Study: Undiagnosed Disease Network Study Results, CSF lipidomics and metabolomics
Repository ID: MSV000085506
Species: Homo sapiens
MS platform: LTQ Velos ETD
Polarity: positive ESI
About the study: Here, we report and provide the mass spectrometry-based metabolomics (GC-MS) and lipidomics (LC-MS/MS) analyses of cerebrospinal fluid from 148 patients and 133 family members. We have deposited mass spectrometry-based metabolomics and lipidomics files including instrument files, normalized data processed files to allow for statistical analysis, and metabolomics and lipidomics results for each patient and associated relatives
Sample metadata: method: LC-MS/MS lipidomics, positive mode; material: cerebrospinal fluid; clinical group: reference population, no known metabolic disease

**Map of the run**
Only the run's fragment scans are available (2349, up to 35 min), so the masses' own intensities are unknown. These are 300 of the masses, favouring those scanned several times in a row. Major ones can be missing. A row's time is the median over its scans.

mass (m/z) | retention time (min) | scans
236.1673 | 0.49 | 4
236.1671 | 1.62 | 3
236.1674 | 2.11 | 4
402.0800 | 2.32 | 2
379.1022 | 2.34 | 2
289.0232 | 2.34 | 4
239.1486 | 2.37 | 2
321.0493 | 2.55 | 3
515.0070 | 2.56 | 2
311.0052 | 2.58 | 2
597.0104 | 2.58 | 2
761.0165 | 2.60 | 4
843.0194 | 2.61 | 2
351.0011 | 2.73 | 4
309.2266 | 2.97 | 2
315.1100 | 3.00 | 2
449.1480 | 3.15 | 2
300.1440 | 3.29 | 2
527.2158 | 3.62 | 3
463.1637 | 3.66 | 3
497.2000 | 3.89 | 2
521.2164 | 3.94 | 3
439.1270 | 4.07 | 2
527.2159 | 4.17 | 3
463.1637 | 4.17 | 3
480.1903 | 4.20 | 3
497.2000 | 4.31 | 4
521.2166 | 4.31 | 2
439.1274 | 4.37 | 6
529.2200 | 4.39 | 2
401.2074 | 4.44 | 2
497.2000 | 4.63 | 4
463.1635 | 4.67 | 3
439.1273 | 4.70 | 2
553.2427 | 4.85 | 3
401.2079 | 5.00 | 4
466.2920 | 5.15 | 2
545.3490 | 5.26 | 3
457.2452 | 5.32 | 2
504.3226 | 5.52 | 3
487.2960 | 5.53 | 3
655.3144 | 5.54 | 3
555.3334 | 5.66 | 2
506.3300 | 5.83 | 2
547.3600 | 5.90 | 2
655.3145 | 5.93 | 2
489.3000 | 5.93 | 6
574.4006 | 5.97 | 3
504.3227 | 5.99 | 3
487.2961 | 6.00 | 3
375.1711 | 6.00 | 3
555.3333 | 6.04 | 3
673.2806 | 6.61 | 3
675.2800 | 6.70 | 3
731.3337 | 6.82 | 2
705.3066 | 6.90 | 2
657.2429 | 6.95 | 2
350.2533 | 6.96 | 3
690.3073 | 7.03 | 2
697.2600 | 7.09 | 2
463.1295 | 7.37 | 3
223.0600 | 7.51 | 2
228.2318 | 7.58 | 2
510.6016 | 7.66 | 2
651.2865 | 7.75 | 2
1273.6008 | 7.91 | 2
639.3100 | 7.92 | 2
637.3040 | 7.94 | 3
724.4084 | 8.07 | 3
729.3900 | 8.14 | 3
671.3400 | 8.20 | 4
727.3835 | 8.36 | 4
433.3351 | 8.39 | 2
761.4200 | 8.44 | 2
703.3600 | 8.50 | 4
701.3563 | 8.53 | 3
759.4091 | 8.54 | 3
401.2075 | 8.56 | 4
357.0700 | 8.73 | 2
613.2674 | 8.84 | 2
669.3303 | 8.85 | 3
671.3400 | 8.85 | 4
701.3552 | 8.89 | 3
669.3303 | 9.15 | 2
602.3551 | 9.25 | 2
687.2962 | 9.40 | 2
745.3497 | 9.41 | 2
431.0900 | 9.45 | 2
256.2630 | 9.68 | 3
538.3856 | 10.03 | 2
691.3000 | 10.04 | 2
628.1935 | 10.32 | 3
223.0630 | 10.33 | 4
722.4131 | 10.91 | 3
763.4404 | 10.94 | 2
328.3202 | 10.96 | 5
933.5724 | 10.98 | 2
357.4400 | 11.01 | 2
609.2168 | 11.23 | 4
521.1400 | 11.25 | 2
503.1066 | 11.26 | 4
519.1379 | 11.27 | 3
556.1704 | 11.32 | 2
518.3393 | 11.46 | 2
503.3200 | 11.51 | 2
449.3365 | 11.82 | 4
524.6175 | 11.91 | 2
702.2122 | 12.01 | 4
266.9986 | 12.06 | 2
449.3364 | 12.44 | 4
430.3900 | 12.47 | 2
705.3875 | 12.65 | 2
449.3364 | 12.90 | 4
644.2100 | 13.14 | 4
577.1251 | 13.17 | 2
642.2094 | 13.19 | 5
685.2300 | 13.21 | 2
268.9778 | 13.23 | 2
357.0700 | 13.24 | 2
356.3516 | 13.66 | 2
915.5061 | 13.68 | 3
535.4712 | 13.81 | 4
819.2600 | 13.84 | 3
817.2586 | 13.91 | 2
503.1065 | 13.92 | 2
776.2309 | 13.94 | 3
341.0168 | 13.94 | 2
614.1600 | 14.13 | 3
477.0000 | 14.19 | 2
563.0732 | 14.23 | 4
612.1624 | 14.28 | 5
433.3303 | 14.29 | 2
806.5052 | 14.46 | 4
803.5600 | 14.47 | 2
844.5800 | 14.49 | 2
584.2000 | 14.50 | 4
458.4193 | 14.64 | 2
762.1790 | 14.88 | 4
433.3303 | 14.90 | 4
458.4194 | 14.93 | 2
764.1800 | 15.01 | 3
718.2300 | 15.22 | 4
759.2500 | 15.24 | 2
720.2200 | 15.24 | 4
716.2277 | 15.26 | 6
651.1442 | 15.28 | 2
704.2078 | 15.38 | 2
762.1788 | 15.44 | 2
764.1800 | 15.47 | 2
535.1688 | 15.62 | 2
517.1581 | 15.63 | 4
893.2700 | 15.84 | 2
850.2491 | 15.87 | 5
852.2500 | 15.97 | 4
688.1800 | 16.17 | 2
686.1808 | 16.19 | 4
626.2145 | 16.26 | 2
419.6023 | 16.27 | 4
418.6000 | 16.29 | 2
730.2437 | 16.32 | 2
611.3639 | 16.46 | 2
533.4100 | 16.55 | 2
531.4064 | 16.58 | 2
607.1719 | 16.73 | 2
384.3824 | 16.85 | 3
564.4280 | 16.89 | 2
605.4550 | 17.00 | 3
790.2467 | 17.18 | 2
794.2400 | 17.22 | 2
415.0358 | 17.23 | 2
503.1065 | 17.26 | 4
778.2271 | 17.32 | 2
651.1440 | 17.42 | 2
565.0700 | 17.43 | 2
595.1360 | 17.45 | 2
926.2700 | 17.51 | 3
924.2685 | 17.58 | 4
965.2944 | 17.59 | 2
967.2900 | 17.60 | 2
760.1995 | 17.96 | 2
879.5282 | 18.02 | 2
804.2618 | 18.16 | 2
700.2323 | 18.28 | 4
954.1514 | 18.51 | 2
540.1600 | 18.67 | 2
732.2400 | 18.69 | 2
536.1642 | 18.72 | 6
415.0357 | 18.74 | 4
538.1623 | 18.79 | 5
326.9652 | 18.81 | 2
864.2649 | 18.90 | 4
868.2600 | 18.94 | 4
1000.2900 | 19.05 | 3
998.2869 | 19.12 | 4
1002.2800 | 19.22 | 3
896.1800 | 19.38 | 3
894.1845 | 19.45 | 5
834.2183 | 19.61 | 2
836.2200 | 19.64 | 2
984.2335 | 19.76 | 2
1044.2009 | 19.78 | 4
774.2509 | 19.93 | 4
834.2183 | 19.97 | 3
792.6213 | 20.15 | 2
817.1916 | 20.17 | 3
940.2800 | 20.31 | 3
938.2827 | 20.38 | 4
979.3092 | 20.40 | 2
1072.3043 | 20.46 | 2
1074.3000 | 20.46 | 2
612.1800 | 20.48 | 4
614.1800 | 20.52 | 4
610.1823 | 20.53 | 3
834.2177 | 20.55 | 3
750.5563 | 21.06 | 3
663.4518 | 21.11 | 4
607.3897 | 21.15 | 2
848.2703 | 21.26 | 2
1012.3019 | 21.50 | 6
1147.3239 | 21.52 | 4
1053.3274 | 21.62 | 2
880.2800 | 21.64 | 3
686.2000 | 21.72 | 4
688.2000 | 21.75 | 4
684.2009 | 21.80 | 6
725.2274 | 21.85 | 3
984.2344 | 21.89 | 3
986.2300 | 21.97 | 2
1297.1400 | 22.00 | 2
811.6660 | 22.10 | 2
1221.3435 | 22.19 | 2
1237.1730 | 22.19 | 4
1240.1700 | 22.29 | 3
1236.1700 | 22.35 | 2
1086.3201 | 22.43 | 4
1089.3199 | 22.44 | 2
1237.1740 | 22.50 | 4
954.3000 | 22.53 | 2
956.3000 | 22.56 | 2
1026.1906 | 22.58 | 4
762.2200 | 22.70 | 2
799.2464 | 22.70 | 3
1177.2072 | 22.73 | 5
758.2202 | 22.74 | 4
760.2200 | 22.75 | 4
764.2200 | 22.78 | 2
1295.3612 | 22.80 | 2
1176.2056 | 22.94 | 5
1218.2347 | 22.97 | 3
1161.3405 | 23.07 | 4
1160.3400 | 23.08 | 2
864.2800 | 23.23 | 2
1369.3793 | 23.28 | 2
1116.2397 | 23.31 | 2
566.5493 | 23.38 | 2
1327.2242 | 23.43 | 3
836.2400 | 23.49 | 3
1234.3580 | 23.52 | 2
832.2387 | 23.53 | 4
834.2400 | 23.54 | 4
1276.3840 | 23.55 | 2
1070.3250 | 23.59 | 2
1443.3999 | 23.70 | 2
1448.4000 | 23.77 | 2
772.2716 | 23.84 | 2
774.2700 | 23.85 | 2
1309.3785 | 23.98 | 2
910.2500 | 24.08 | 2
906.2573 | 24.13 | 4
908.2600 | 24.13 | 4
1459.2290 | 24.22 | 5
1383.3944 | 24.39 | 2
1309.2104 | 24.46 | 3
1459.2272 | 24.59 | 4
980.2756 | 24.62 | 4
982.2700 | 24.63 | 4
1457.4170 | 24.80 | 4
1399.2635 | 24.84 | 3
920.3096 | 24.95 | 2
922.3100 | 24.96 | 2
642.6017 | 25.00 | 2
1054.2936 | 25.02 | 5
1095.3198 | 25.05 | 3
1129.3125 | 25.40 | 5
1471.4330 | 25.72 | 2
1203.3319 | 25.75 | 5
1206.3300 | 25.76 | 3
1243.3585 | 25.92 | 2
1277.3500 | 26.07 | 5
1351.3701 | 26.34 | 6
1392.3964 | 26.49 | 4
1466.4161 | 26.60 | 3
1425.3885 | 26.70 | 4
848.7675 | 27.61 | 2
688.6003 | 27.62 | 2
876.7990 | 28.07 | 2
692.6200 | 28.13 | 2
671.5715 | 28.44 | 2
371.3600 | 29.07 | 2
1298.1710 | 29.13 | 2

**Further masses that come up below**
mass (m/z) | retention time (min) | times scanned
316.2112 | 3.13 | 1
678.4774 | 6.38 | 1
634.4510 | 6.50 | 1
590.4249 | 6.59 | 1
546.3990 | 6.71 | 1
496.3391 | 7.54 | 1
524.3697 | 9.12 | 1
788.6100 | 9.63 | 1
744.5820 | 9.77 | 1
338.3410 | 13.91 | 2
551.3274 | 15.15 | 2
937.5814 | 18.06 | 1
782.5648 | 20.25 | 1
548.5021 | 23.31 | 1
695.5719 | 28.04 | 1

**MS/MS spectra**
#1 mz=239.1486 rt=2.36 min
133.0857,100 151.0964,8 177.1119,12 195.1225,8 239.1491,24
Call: Assigned ions: 177.1119 C8H17O4+, 151.0964 C6H15O4+, 133.0857 C6H13O3+. [M+H]+ of C10H22O6: pentaethylene glycol, OCCOCCOCCOCCOCCO. Confidence 0.93. Class: Organooxygen compounds.
Ranked candidates for C10H22O6 [M+H]+: pentaethylene glycol, OCCOCCOCCOCCOCCO, p=93%; none of these, p=7%

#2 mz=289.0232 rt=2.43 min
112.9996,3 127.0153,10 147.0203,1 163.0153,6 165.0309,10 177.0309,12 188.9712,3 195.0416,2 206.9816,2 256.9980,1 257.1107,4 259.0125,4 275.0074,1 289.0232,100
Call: Mass differences fit CH2O to 259.0125. Assigned ions: 259.0125 C6H13O7P2+, 188.9712 C2H7O6P2+, 177.0309 C6H10O4P+, 165.0309 C5H10O4P+, 163.0153 C5H8O4P+, 127.0153 C2H8O4P+. Likely COP1(=O)OCC2(CO1)COP(=O)(OC)OC2 (C7H14O8P2, [M+H]+). Confidence 0.78.
Ranked candidates for C7H14O8P2 [M+H]+: COP1(=O)OCC2(CO1)COP(=O)(OC)OC2, p=78%; none of these, p=22%

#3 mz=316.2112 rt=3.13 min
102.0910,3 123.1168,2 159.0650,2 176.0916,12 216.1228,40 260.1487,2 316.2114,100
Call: Peaks explained: 216.1228 C10H18NO4+, 176.0916 C7H14NO4+, 159.0650 C7H11O4+, 102.0910 C5H12NO+. [M+H]+ of C16H29NO5; best candidate, uncertain: COC(=O)CCC(=O)OCCN1C(C)(C)CC(O)CC1(C)C. Confidence 0.64.
Ranked candidates for C16H29NO5 [M+H]+: COC(=O)CCC(=O)OCCN1C(C)(C)CC(O)CC1(C)C, p=64%; C=C(CC(=O)OC)OOCCN1C(C)(C)CC(O)CC1(C)C, p=6%; COC(=O)CCC(=O)OCCN1C(C)(C)CCC(O)C1(C)C, p=3%; none of these, p=27%

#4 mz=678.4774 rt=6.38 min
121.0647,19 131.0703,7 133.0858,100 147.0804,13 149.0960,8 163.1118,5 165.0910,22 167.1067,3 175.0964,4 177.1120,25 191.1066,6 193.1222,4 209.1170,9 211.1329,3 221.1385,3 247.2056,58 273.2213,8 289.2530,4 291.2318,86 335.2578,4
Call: Tentatively CCCCCCCCCc1ccc(OCCOCCOCCOCCOCCOCCOCCOCCOCCOCCO)cc1 or a related isomer (C35H64O11, [M+NH4]+). Confidence 0.53. Class: Phenol ethers.
Ranked candidates for C35H64O11 [M+NH4]+: CCCCCCCCCc1ccc(OCCOCCOCCOCCOCCOCCOCCOCCOCCOCCO)cc1, p=34%; CC(C)CC(C)CC(C)c1ccc(OCCOCCOCCOCCOCCOCCOCCOCCOCCOCCO)cc1, p=6%; CCC(C)CCC(CC)c1ccc(OCCOCCOCCOCCOCCOCCOCCOCCOCCOCCO)cc1, p=6%; CCCCCCC(C)(C)c1ccc(OCCOCCOCCOCCOCCOCCOCCOCCOCCOCCO)cc1, p=4%; CC(C)CCCCCCc1ccc(OCCOCCOCCOCCOCCOCCOCCOCCOCCOCCO)cc1, p=3%; none of these, p=47%

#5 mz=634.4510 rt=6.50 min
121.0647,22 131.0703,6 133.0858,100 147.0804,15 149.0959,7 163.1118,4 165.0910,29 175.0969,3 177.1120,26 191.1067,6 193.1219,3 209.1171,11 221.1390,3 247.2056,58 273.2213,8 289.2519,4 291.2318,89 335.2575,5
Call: Assigned product ions: 291.2318 C19H31O2+, 133.0858 C6H13O3+. [M+NH4]+ of C33H60O10; best candidate, uncertain: Nonoxynol-9, CCCCCCCCCc1ccc(OCCOCCOCCOCCOCCOCCOCCOCCOCCO)cc1. Confidence 0.52. Class: Phenol ethers.
Ranked candidates for C33H60O10 [M+NH4]+: Nonoxynol-9, CCCCCCCCCc1ccc(OCCOCCOCCOCCOCCOCCOCCOCCOCCO)cc1, p=52%; CCC(C)CCC(CC)c1ccc(OCCOCCOCCOCCOCCOCCOCCOCCOCCO)cc1, p=7%; CCC(C)CC(C)(CC)c1ccc(OCCOCCOCCOCCOCCOCCOCCOCCOCCO)cc1, p=6%; CCCCCCC(C)(C)c1ccc(OCCOCCOCCOCCOCCOCCOCCOCCOCCO)cc1, p=5%; none of these, p=30%

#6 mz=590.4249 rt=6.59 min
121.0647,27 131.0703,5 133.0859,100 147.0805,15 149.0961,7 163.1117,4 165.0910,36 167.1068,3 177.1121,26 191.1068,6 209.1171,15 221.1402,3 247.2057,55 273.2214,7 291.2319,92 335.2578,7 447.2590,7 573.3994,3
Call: Tentatively CCCCCCCCCc1ccc(OCCOCCOCCOCCOCCOCCOCCOCCO)cc1 or a related isomer (C31H56O9, [M+NH4]+). This scan alone may not settle the call. Confidence 0.51.
Ranked candidates for C31H56O9 [M+NH4]+: CCCCCCCCCc1ccc(OCCOCCOCCOCCOCCOCCOCCOCCO)cc1, p=29%; CCCCCCC(C)(C)c1ccc(OCCOCCOCCOCCOCCOCCOCCOCCO)cc1, p=5%; CCC(C)CCC(CC)c1ccc(OCCOCCOCCOCCOCCOCCOCCOCCO)cc1, p=4%; CCCCC(CCCC)c1ccc(OCCOCCOCCOCCOCCOCCOCCOCCO)cc1, p=3%; CCCCCC(C)(CC)c1ccc(OCCOCCOCCOCCOCCOCCOCCOCCO)cc1, p=3%; none of these, p=56%

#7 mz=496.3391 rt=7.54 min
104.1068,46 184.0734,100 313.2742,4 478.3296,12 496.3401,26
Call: Peaks explained: 184.0734 C5H15NO4P+, 104.1068 C5H14NO+. Fragments are those of a lysophosphatidylcholine. Mass fits LPC 16:0, C24H50NO7P, as [M+H]+.

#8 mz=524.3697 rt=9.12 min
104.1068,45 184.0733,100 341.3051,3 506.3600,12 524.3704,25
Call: lysophosphatidylcholine; LPC 18:0; C26H54NO7P; [M+H]+. Branching and the place of the chain on the backbone are not determined.

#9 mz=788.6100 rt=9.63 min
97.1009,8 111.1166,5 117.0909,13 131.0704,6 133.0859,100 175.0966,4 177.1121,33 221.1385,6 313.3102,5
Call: Assigned product ions: 177.1121 C8H17O4+, 133.0859 C6H13O3+, 117.0909 C6H13O2+. Tentatively CCCCCCCCCCCCCCCCOCCOCCOCCOCCOCCOCCOCCOCCOCCOCCOCCOCCO or a related isomer (C40H82O13, [M+NH4]+). Confidence 0.58. Class: Organooxygen compounds.

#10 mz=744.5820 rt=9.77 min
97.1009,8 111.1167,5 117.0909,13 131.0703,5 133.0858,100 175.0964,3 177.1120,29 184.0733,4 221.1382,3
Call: Peaks explained: 177.1120 C8H17O4+, 133.0858 C6H13O3+, 117.0909 C6H13O2+. Tentatively CCCCCCCCCCCCCCCCOCCOCCOCCOCCOCCOCCOCCOCCOCCOCCOCCO or a related isomer (C38H78O12, [M+NH4]+). Confidence 0.62. Class: Organooxygen compounds.

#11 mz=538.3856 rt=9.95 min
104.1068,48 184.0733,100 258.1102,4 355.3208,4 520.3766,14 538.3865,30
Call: Assigned product ions: 184.0733 C5H15NO4P+, 104.1068 C5H14NO+. LPC 19:0, C27H56NO7P, [M+H]+; lysophosphatidylcholine by its class-specific fragments.

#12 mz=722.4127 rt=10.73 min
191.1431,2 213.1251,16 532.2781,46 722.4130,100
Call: [M+Na]+ of C42H57N3O6; best candidate, uncertain: Antioxidant TH-1790, Cc1cc(C(C)(C)C)c(O)c(C)c1Cn1c(=O)n(Cc2c(C)cc(C(C)(C)C)c(O)c2C)c(=O)n(Cc2c(C)cc(C(C)(C)C)c(O)c2C)c1=O. Confidence 0.57. Class: Benzene and substituted derivatives.
Ranked candidates for C42H57N3O6 [M+Na]+: Antioxidant TH-1790, Cc1cc(C(C)(C)C)c(O)c(C)c1Cn1c(=O)n(Cc2c(C)cc(C(C)(C)C)c(O)c2C)c(=O)n(Cc2c(C)cc(C(C)(C)C)c(O)c2C)c1=O, p=57%; CCc1cc(Cn2c(=O)n(Cc3cc(CC)c(O)c(C(C)(C)C)c3)c(=O)n(Cc3cc(CC)c(O)c(C(C)(C)C)c3)c2=O)cc(C(C)(C)C)c1O, p=4%; CC(C)c1cc(Cn2c(=O)n(Cc3cc(C(C)C)c(O)c(C(C)C)c3)c(=O)n(Cc3cc(C(C)C)c(O)c(C(C)C)c3)c2=O)cc(C(C)C)c1O, p=4%; none of these, p=35%

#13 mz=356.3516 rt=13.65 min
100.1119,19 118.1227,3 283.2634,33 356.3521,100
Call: Fragments: 283.2634 C18H35O2+, 118.1227 C6H16NO+, 100.1119 C6H14N+. [M+H]+ of C22H45NO2; probably 2-(diethylamino)ethyl hexadecanoate, CCCCCCCCCCCCCCCC(=O)OCCN(CC)CC or a near isomer. Confidence 0.75. Class: Fatty Acyls.

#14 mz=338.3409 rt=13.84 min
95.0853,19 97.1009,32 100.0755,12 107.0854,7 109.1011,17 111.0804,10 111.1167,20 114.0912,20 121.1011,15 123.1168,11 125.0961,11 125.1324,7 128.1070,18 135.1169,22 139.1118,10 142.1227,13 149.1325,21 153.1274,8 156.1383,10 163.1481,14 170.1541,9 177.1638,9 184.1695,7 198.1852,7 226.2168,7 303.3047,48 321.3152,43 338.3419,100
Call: Mass differences fit NH3 to 321.3152, H2O + NH3 to 303.3047. Fragment formulas: 321.3152 C22H41O+, 303.3047 C22H39+. A weak lead: FA 22:1 amide, C22H43NO, [M+H]+. Confidence 0.60.

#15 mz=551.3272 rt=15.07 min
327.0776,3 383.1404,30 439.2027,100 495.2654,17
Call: Mass differences fit C4H8 to 495.2654. Assigned product ions: 495.2654 C30H40O4P+, 439.2027 C26H32O4P+, 383.1404 C22H24O4P+. [M+H]+ of C34H47O4P; best candidate, uncertain: bis(2,4-ditert-butylphenyl) phenyl phosphate, CC(C)(C)c1ccc(OP(=O)(Oc2ccccc2)Oc2ccc(C(C)(C)C)cc2C(C)(C)C)c(C(C)(C)C)c1. Confidence 0.55. Class: Organic phosphoric acids and derivatives.
Ranked candidates for C34H47O4P [M+H]+: bis(2,4-ditert-butylphenyl) phenyl phosphate, CC(C)(C)c1ccc(OP(=O)(Oc2ccccc2)Oc2ccc(C(C)(C)C)cc2C(C)(C)C)c(C(C)(C)C)c1, p=55%; none of these, p=45%

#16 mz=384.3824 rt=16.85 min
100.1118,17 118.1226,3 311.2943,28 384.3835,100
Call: Fragment formulas: 311.2943 C20H39O2+, 118.1226 C6H16NO+, 100.1118 C6H14N+. Tentatively Diethylaminoethyl stearate, CCCCCCCCCCCCCCCCCC(=O)OCCN(CC)CC or a related isomer (C24H49NO2, [M+H]+). Confidence 0.53. Class: Fatty Acyls.

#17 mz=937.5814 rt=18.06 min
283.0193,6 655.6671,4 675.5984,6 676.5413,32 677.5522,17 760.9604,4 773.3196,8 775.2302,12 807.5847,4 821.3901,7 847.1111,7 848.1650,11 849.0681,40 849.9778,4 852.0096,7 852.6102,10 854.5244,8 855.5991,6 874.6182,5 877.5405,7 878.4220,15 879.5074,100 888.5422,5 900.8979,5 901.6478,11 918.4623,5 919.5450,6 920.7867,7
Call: Assigned ions: 879.5074 C47H76O13P+, 855.5991 C51H83O10+. A weak lead: PI 42:7, C51H85O13P, [M+H]+. Confidence 0.58.

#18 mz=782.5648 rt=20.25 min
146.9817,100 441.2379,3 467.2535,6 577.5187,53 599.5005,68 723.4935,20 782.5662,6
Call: Assigned product ions: 723.4935 C39H73NaO8P+, 467.2535 C23H41NaO6P+, 146.9817 C2H5NaO4P+. [M+Na]+ of PC 34:1, C42H82NO8P. Confidence 0.97.

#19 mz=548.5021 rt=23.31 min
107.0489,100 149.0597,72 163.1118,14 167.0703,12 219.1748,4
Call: Assigned product ions: 163.1118 C11H15O+, 149.0597 C9H9O2+, 107.0489 C7H7O+. [M+NH4]+ of C35H62O3; probably Irganox 1076, CCCCCCCCCCCCCCCCCCOC(=O)CCc1cc(C(C)(C)C)c(O)c(C(C)(C)C)c1 or a near isomer. Confidence 0.82. Class: Fatty Acyls.

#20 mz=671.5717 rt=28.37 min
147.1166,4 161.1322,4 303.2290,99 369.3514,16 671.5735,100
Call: Fragments: 303.2290 C18H32NaO2+, 161.1322 C12H17+, 147.1166 C11H15+. A weak lead: CE 18:2, C45H76O2, [M+Na]+. Confidence 0.58.

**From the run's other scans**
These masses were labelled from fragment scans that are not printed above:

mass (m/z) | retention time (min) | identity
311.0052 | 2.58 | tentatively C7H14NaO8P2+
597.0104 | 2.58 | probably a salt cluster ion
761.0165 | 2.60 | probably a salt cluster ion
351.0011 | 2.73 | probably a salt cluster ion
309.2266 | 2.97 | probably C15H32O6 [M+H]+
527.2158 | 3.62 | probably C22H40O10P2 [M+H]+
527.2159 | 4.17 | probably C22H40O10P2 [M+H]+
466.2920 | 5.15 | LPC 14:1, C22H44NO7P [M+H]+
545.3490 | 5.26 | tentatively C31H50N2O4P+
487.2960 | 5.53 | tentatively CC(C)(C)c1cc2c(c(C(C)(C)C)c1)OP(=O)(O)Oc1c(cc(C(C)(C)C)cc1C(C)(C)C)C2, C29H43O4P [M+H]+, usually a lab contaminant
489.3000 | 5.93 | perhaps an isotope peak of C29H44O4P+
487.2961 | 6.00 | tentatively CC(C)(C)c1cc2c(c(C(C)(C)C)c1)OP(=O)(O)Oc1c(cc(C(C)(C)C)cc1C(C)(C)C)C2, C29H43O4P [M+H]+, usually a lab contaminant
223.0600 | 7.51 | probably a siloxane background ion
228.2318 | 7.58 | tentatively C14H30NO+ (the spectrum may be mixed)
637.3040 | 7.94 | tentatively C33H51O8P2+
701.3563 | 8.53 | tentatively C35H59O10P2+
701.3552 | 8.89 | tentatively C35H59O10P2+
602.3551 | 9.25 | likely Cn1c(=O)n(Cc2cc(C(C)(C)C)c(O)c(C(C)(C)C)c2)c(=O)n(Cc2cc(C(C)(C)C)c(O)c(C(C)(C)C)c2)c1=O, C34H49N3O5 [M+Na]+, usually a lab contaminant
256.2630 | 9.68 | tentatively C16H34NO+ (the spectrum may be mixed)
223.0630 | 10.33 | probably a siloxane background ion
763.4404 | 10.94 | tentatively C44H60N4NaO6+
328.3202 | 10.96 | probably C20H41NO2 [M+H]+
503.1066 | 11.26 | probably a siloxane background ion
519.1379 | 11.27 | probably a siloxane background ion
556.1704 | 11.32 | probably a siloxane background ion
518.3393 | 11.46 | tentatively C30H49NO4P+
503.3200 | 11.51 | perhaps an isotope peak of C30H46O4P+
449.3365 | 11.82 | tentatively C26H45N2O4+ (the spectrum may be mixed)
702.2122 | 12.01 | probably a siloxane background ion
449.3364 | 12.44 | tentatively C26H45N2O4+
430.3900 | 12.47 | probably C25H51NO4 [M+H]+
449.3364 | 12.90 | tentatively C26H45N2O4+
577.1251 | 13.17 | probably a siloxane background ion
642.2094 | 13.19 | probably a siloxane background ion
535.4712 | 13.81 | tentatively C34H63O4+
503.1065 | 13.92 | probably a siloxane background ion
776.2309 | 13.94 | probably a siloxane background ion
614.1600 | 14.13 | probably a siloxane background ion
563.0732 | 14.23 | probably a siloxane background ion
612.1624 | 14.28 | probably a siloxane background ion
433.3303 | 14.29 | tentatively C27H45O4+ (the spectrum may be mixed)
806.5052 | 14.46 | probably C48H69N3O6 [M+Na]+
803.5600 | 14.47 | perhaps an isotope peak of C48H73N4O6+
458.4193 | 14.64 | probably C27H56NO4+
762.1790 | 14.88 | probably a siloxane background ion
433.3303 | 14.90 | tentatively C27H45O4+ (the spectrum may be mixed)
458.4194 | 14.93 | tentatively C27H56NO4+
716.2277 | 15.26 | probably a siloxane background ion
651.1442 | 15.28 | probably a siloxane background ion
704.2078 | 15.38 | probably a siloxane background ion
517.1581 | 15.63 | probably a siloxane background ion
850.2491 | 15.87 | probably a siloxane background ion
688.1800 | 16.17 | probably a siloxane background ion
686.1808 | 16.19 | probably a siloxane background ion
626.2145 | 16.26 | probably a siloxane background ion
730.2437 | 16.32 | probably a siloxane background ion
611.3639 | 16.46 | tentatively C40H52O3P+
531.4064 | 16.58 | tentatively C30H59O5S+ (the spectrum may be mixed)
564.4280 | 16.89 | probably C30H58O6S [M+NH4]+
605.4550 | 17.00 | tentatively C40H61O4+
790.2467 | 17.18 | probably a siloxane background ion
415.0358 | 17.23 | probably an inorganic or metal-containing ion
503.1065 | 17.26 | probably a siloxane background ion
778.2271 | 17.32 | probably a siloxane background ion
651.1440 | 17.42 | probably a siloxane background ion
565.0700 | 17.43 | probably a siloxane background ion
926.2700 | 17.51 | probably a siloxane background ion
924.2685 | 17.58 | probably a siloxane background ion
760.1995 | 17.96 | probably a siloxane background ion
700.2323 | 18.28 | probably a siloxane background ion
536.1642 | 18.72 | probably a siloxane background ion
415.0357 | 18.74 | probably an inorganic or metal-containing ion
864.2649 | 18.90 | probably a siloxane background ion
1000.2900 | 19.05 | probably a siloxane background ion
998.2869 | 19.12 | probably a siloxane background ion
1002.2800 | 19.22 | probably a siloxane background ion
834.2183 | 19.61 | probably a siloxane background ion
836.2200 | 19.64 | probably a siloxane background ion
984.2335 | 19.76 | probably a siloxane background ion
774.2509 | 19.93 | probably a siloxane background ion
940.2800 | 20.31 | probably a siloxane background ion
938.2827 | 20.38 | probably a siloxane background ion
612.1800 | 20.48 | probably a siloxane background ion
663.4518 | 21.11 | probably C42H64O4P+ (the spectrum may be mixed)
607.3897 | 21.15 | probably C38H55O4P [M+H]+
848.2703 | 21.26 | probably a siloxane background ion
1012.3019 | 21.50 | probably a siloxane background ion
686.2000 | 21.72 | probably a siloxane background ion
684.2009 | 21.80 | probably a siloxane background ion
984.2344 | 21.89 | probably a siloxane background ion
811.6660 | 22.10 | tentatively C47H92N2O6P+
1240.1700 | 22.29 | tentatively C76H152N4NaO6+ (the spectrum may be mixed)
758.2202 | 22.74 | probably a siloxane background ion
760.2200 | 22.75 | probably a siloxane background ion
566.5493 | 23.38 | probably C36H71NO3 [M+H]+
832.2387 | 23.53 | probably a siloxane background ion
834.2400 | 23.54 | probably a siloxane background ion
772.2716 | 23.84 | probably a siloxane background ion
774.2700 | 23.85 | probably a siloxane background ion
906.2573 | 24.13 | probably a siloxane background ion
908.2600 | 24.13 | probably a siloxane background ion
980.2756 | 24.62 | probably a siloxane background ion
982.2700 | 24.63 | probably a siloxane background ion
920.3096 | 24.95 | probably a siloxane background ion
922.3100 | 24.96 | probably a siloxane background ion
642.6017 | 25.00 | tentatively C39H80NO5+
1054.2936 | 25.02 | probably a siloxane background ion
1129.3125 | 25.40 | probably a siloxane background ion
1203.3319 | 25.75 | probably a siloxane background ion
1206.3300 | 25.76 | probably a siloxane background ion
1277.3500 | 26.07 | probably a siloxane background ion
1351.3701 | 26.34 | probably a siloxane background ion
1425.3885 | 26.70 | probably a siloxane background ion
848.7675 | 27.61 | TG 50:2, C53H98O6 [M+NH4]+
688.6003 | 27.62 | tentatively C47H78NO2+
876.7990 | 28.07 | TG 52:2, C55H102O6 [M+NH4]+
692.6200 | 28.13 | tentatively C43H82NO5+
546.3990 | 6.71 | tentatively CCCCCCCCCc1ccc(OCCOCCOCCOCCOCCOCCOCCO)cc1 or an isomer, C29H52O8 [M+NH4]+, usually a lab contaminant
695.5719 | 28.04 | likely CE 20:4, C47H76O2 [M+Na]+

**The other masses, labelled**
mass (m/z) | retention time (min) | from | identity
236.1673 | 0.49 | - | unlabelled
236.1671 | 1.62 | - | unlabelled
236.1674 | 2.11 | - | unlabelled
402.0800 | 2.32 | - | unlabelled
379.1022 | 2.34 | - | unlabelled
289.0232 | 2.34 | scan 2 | likely COP1(=O)OCC2(CO1)COP(=O)(OC)OC2, C7H14O8P2 [M+H]+, usually a lab contaminant
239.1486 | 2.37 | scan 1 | pentaethylene glycol, C10H22O6 [M+H]+, usually a lab contaminant
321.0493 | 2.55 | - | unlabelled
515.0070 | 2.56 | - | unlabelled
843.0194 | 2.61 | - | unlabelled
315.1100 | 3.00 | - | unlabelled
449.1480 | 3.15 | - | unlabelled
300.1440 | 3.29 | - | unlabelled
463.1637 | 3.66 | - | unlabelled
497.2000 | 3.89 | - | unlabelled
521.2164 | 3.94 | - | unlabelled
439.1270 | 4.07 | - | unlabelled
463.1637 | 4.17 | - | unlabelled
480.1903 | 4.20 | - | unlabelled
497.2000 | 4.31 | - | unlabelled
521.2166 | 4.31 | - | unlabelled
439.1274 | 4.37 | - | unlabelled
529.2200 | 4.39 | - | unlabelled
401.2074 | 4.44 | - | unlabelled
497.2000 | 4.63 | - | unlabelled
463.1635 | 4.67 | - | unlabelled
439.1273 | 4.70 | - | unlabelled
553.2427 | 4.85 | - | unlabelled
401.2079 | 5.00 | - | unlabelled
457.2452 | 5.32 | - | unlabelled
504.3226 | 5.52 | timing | probably [M+NH4]+ of the molecule that gives 487.2960 (C29H43O4P), usually a lab contaminant
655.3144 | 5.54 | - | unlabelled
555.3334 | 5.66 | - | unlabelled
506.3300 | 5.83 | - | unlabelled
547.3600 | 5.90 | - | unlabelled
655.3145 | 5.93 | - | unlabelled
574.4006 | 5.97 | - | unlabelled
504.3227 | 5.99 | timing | probably [M+NH4]+ of the molecule that gives 487.2961 (C29H43O4P), usually a lab contaminant
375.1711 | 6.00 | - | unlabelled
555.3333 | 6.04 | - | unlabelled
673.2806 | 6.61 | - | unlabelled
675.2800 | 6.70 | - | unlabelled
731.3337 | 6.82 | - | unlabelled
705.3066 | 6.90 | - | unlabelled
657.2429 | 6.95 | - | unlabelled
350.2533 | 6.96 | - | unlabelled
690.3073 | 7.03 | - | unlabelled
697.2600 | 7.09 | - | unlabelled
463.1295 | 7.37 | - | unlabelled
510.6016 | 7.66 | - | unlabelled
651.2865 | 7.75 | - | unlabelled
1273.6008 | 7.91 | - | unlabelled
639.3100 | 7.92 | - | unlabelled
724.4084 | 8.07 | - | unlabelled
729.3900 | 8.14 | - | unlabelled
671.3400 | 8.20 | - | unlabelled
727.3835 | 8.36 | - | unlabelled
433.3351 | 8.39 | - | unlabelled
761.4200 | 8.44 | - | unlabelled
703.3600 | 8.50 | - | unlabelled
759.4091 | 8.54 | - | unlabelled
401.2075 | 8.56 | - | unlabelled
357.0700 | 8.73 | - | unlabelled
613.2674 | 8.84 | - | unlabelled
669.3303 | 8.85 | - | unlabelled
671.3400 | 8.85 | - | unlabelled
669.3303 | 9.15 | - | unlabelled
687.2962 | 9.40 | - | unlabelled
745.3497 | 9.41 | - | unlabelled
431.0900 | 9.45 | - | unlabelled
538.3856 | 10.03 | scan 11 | LPC 19:0, C27H56NO7P [M+H]+
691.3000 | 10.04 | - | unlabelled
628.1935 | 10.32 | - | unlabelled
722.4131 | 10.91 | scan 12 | tentatively Antioxidant TH-1790, C42H57N3O6 [M+Na]+, usually a lab contaminant
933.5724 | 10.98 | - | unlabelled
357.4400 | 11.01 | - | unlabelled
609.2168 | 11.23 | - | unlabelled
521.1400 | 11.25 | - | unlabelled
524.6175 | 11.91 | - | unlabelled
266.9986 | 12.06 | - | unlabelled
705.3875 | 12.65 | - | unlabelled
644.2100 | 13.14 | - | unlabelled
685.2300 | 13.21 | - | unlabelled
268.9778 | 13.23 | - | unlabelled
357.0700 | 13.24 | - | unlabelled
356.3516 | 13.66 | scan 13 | likely 2-(diethylamino)ethyl hexadecanoate or an isomer, C22H45NO2 [M+H]+, usually a lab contaminant
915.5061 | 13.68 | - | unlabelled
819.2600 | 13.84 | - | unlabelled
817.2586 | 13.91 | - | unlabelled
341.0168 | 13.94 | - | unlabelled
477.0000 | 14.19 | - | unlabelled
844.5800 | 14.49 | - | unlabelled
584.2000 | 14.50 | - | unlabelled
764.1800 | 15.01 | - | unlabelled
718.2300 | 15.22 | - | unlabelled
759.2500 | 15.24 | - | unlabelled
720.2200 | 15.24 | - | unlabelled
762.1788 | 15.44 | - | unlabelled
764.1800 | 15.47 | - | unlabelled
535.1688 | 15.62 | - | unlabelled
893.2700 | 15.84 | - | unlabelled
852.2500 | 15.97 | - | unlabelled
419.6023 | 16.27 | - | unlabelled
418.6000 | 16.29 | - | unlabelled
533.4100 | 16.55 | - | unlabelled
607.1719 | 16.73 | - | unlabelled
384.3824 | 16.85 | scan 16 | tentatively Diethylaminoethyl stearate or an isomer, C24H49NO2 [M+H]+, usually a lab contaminant
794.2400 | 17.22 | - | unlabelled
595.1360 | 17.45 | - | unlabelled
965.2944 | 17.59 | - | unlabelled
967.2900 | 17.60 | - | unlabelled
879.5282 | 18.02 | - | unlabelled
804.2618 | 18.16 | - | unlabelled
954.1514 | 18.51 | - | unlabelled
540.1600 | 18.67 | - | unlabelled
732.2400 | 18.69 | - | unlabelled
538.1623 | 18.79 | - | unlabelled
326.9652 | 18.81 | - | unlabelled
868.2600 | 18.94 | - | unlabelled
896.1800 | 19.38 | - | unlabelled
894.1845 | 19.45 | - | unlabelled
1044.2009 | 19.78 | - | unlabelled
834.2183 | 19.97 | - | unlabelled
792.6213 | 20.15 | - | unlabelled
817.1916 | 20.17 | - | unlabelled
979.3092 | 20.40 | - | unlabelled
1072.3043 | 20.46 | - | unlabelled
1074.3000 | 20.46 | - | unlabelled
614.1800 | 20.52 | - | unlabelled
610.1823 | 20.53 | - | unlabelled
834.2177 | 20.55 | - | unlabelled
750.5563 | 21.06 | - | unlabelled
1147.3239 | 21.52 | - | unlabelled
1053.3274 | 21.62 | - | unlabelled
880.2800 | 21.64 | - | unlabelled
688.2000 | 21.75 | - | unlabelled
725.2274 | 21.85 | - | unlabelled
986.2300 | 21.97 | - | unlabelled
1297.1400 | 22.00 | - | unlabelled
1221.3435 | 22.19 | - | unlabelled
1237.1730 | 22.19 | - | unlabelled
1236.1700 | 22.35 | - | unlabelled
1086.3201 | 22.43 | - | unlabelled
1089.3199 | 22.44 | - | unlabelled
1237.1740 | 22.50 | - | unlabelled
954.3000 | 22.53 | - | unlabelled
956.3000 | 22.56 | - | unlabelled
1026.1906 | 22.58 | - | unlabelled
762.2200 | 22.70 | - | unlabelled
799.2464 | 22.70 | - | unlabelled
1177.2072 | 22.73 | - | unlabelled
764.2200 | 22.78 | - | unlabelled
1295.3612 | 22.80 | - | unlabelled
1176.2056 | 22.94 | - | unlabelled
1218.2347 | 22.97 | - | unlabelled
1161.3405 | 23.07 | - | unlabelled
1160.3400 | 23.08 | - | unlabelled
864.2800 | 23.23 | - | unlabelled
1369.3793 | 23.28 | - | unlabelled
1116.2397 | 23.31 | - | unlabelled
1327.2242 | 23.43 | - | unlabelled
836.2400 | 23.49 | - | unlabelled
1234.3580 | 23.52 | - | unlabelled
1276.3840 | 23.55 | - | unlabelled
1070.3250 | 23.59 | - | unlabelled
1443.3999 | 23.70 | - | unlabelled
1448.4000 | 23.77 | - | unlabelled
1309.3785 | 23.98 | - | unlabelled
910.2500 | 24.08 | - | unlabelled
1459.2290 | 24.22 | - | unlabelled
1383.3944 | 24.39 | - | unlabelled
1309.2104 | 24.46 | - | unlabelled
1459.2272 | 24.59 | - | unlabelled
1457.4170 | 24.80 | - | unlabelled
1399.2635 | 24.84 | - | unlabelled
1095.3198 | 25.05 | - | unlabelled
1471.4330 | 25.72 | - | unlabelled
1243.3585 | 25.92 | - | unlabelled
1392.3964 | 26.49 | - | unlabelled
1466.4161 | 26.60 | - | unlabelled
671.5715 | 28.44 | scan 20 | tentatively CE 18:2, C45H76O2 [M+Na]+
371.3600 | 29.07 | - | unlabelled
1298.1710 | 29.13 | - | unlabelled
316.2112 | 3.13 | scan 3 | tentatively COC(=O)CCC(=O)OCCN1C(C)(C)CC(O)CC1(C)C, C16H29NO5 [M+H]+, usually a lab contaminant
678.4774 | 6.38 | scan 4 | tentatively CCCCCCCCCc1ccc(OCCOCCOCCOCCOCCOCCOCCOCCOCCOCCO)cc1 or an isomer, C35H64O11 [M+NH4]+, usually a lab contaminant
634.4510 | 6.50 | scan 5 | tentatively Nonoxynol-9, C33H60O10 [M+NH4]+, usually a lab contaminant
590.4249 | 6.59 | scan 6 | tentatively CCCCCCCCCc1ccc(OCCOCCOCCOCCOCCOCCOCCOCCO)cc1 or an isomer, C31H56O9 [M+NH4]+, usually a lab contaminant
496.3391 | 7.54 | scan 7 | LPC 16:0, C24H50NO7P [M+H]+
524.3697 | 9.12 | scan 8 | LPC 18:0, C26H54NO7P [M+H]+
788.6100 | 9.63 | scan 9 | tentatively CCCCCCCCCCCCCCCCOCCOCCOCCOCCOCCOCCOCCOCCOCCOCCOCCOCCO or an isomer, C40H82O13 [M+NH4]+, usually a lab contaminant
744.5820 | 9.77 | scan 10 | tentatively CCCCCCCCCCCCCCCCOCCOCCOCCOCCOCCOCCOCCOCCOCCOCCOCCO or an isomer, C38H78O12 [M+NH4]+, usually a lab contaminant
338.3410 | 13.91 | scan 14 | tentatively FA 22:1 amide, C22H43NO [M+H]+, usually a lab contaminant
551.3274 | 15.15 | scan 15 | tentatively bis(2,4-ditert-butylphenyl) phenyl phosphate, C34H47O4P [M+H]+, usually a lab contaminant
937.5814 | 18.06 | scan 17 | tentatively PI 42:7, C51H85O13P [M+H]+
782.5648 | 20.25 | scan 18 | PC 34:1, C42H82NO8P [M+Na]+
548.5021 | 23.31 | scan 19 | likely Irganox 1076 or an isomer, C35H62O3 [M+NH4]+, usually a lab contaminant

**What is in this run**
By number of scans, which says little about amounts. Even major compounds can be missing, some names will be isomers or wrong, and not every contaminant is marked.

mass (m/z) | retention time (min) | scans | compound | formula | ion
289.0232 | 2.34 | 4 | likely COP1(=O)OCC2(CO1)COP(=O)(OC)OC2, usually a lab contaminant | C7H14O8P2 | [M+H]+
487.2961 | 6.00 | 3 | tentatively CC(C)(C)c1cc2c(c(C(C)(C)C)c1)OP(=O)(O)Oc1c(cc(C(C)(C)C)cc1C(C)(C)C)C2, usually a lab contaminant | C29H43O4P | [M+H]+
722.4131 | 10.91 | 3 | tentatively Antioxidant TH-1790, usually a lab contaminant | C42H57N3O6 | [M+Na]+
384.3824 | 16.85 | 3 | tentatively Diethylaminoethyl stearate or an isomer, usually a lab contaminant | C24H49NO2 | [M+H]+
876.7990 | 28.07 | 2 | TG 52:2 | C55H102O6 | [M+NH4]+
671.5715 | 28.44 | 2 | tentatively CE 18:2 | C45H76O2 | [M+Na]+
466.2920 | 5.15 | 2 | LPC 14:1 | C22H44NO7P | [M+H]+
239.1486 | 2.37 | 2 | pentaethylene glycol, usually a lab contaminant | C10H22O6 | [M+H]+
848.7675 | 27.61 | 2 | TG 50:2 | C53H98O6 | [M+NH4]+
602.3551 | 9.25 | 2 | likely Cn1c(=O)n(Cc2cc(C(C)(C)C)c(O)c(C(C)(C)C)c2)c(=O)n(Cc2cc(C(C)(C)C)c(O)c(C(C)(C)C)c2)c1=O, usually a lab contaminant | C34H49N3O5 | [M+Na]+
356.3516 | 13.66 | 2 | likely 2-(diethylamino)ethyl hexadecanoate or an isomer, usually a lab contaminant | C22H45NO2 | [M+H]+
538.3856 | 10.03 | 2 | LPC 19:0 | C27H56NO7P | [M+H]+
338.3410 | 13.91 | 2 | tentatively FA 22:1 amide, usually a lab contaminant | C22H43NO | [M+H]+
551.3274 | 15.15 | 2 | tentatively bis(2,4-ditert-butylphenyl) phenyl phosphate, usually a lab contaminant | C34H47O4P | [M+H]+
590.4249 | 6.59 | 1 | tentatively CCCCCCCCCc1ccc(OCCOCCOCCOCCOCCOCCOCCOCCO)cc1 or an isomer, usually a lab contaminant | C31H56O9 | [M+NH4]+
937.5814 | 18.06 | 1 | tentatively PI 42:7 | C51H85O13P | [M+H]+
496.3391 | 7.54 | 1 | LPC 16:0 | C24H50NO7P | [M+H]+
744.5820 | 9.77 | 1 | tentatively CCCCCCCCCCCCCCCCOCCOCCOCCOCCOCCOCCOCCOCCOCCOCCOCCO or an isomer, usually a lab contaminant | C38H78O12 | [M+NH4]+
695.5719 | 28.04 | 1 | likely CE 20:4 | C47H76O2 | [M+Na]+
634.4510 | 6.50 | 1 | tentatively Nonoxynol-9, usually a lab contaminant | C33H60O10 | [M+NH4]+
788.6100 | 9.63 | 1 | tentatively CCCCCCCCCCCCCCCCOCCOCCOCCOCCOCCOCCOCCOCCOCCOCCOCCOCCO or an isomer, usually a lab contaminant | C40H82O13 | [M+NH4]+
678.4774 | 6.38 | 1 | tentatively CCCCCCCCCc1ccc(OCCOCCOCCOCCOCCOCCOCCOCCOCCOCCO)cc1 or an isomer, usually a lab contaminant | C35H64O11 | [M+NH4]+
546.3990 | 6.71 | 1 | tentatively CCCCCCCCCc1ccc(OCCOCCOCCOCCOCCOCCOCCO)cc1 or an isomer, usually a lab contaminant | C29H52O8 | [M+NH4]+
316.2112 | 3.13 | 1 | tentatively COC(=O)CCC(=O)OCCN1C(C)(C)CC(O)CC1(C)C, usually a lab contaminant | C16H29NO5 | [M+H]+
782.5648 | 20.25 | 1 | PC 34:1 | C42H82NO8P | [M+Na]+
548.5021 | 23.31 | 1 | likely Irganox 1076 or an isomer, usually a lab contaminant | C35H62O3 | [M+NH4]+
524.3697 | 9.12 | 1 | LPC 18:0 | C26H54NO7P | [M+H]+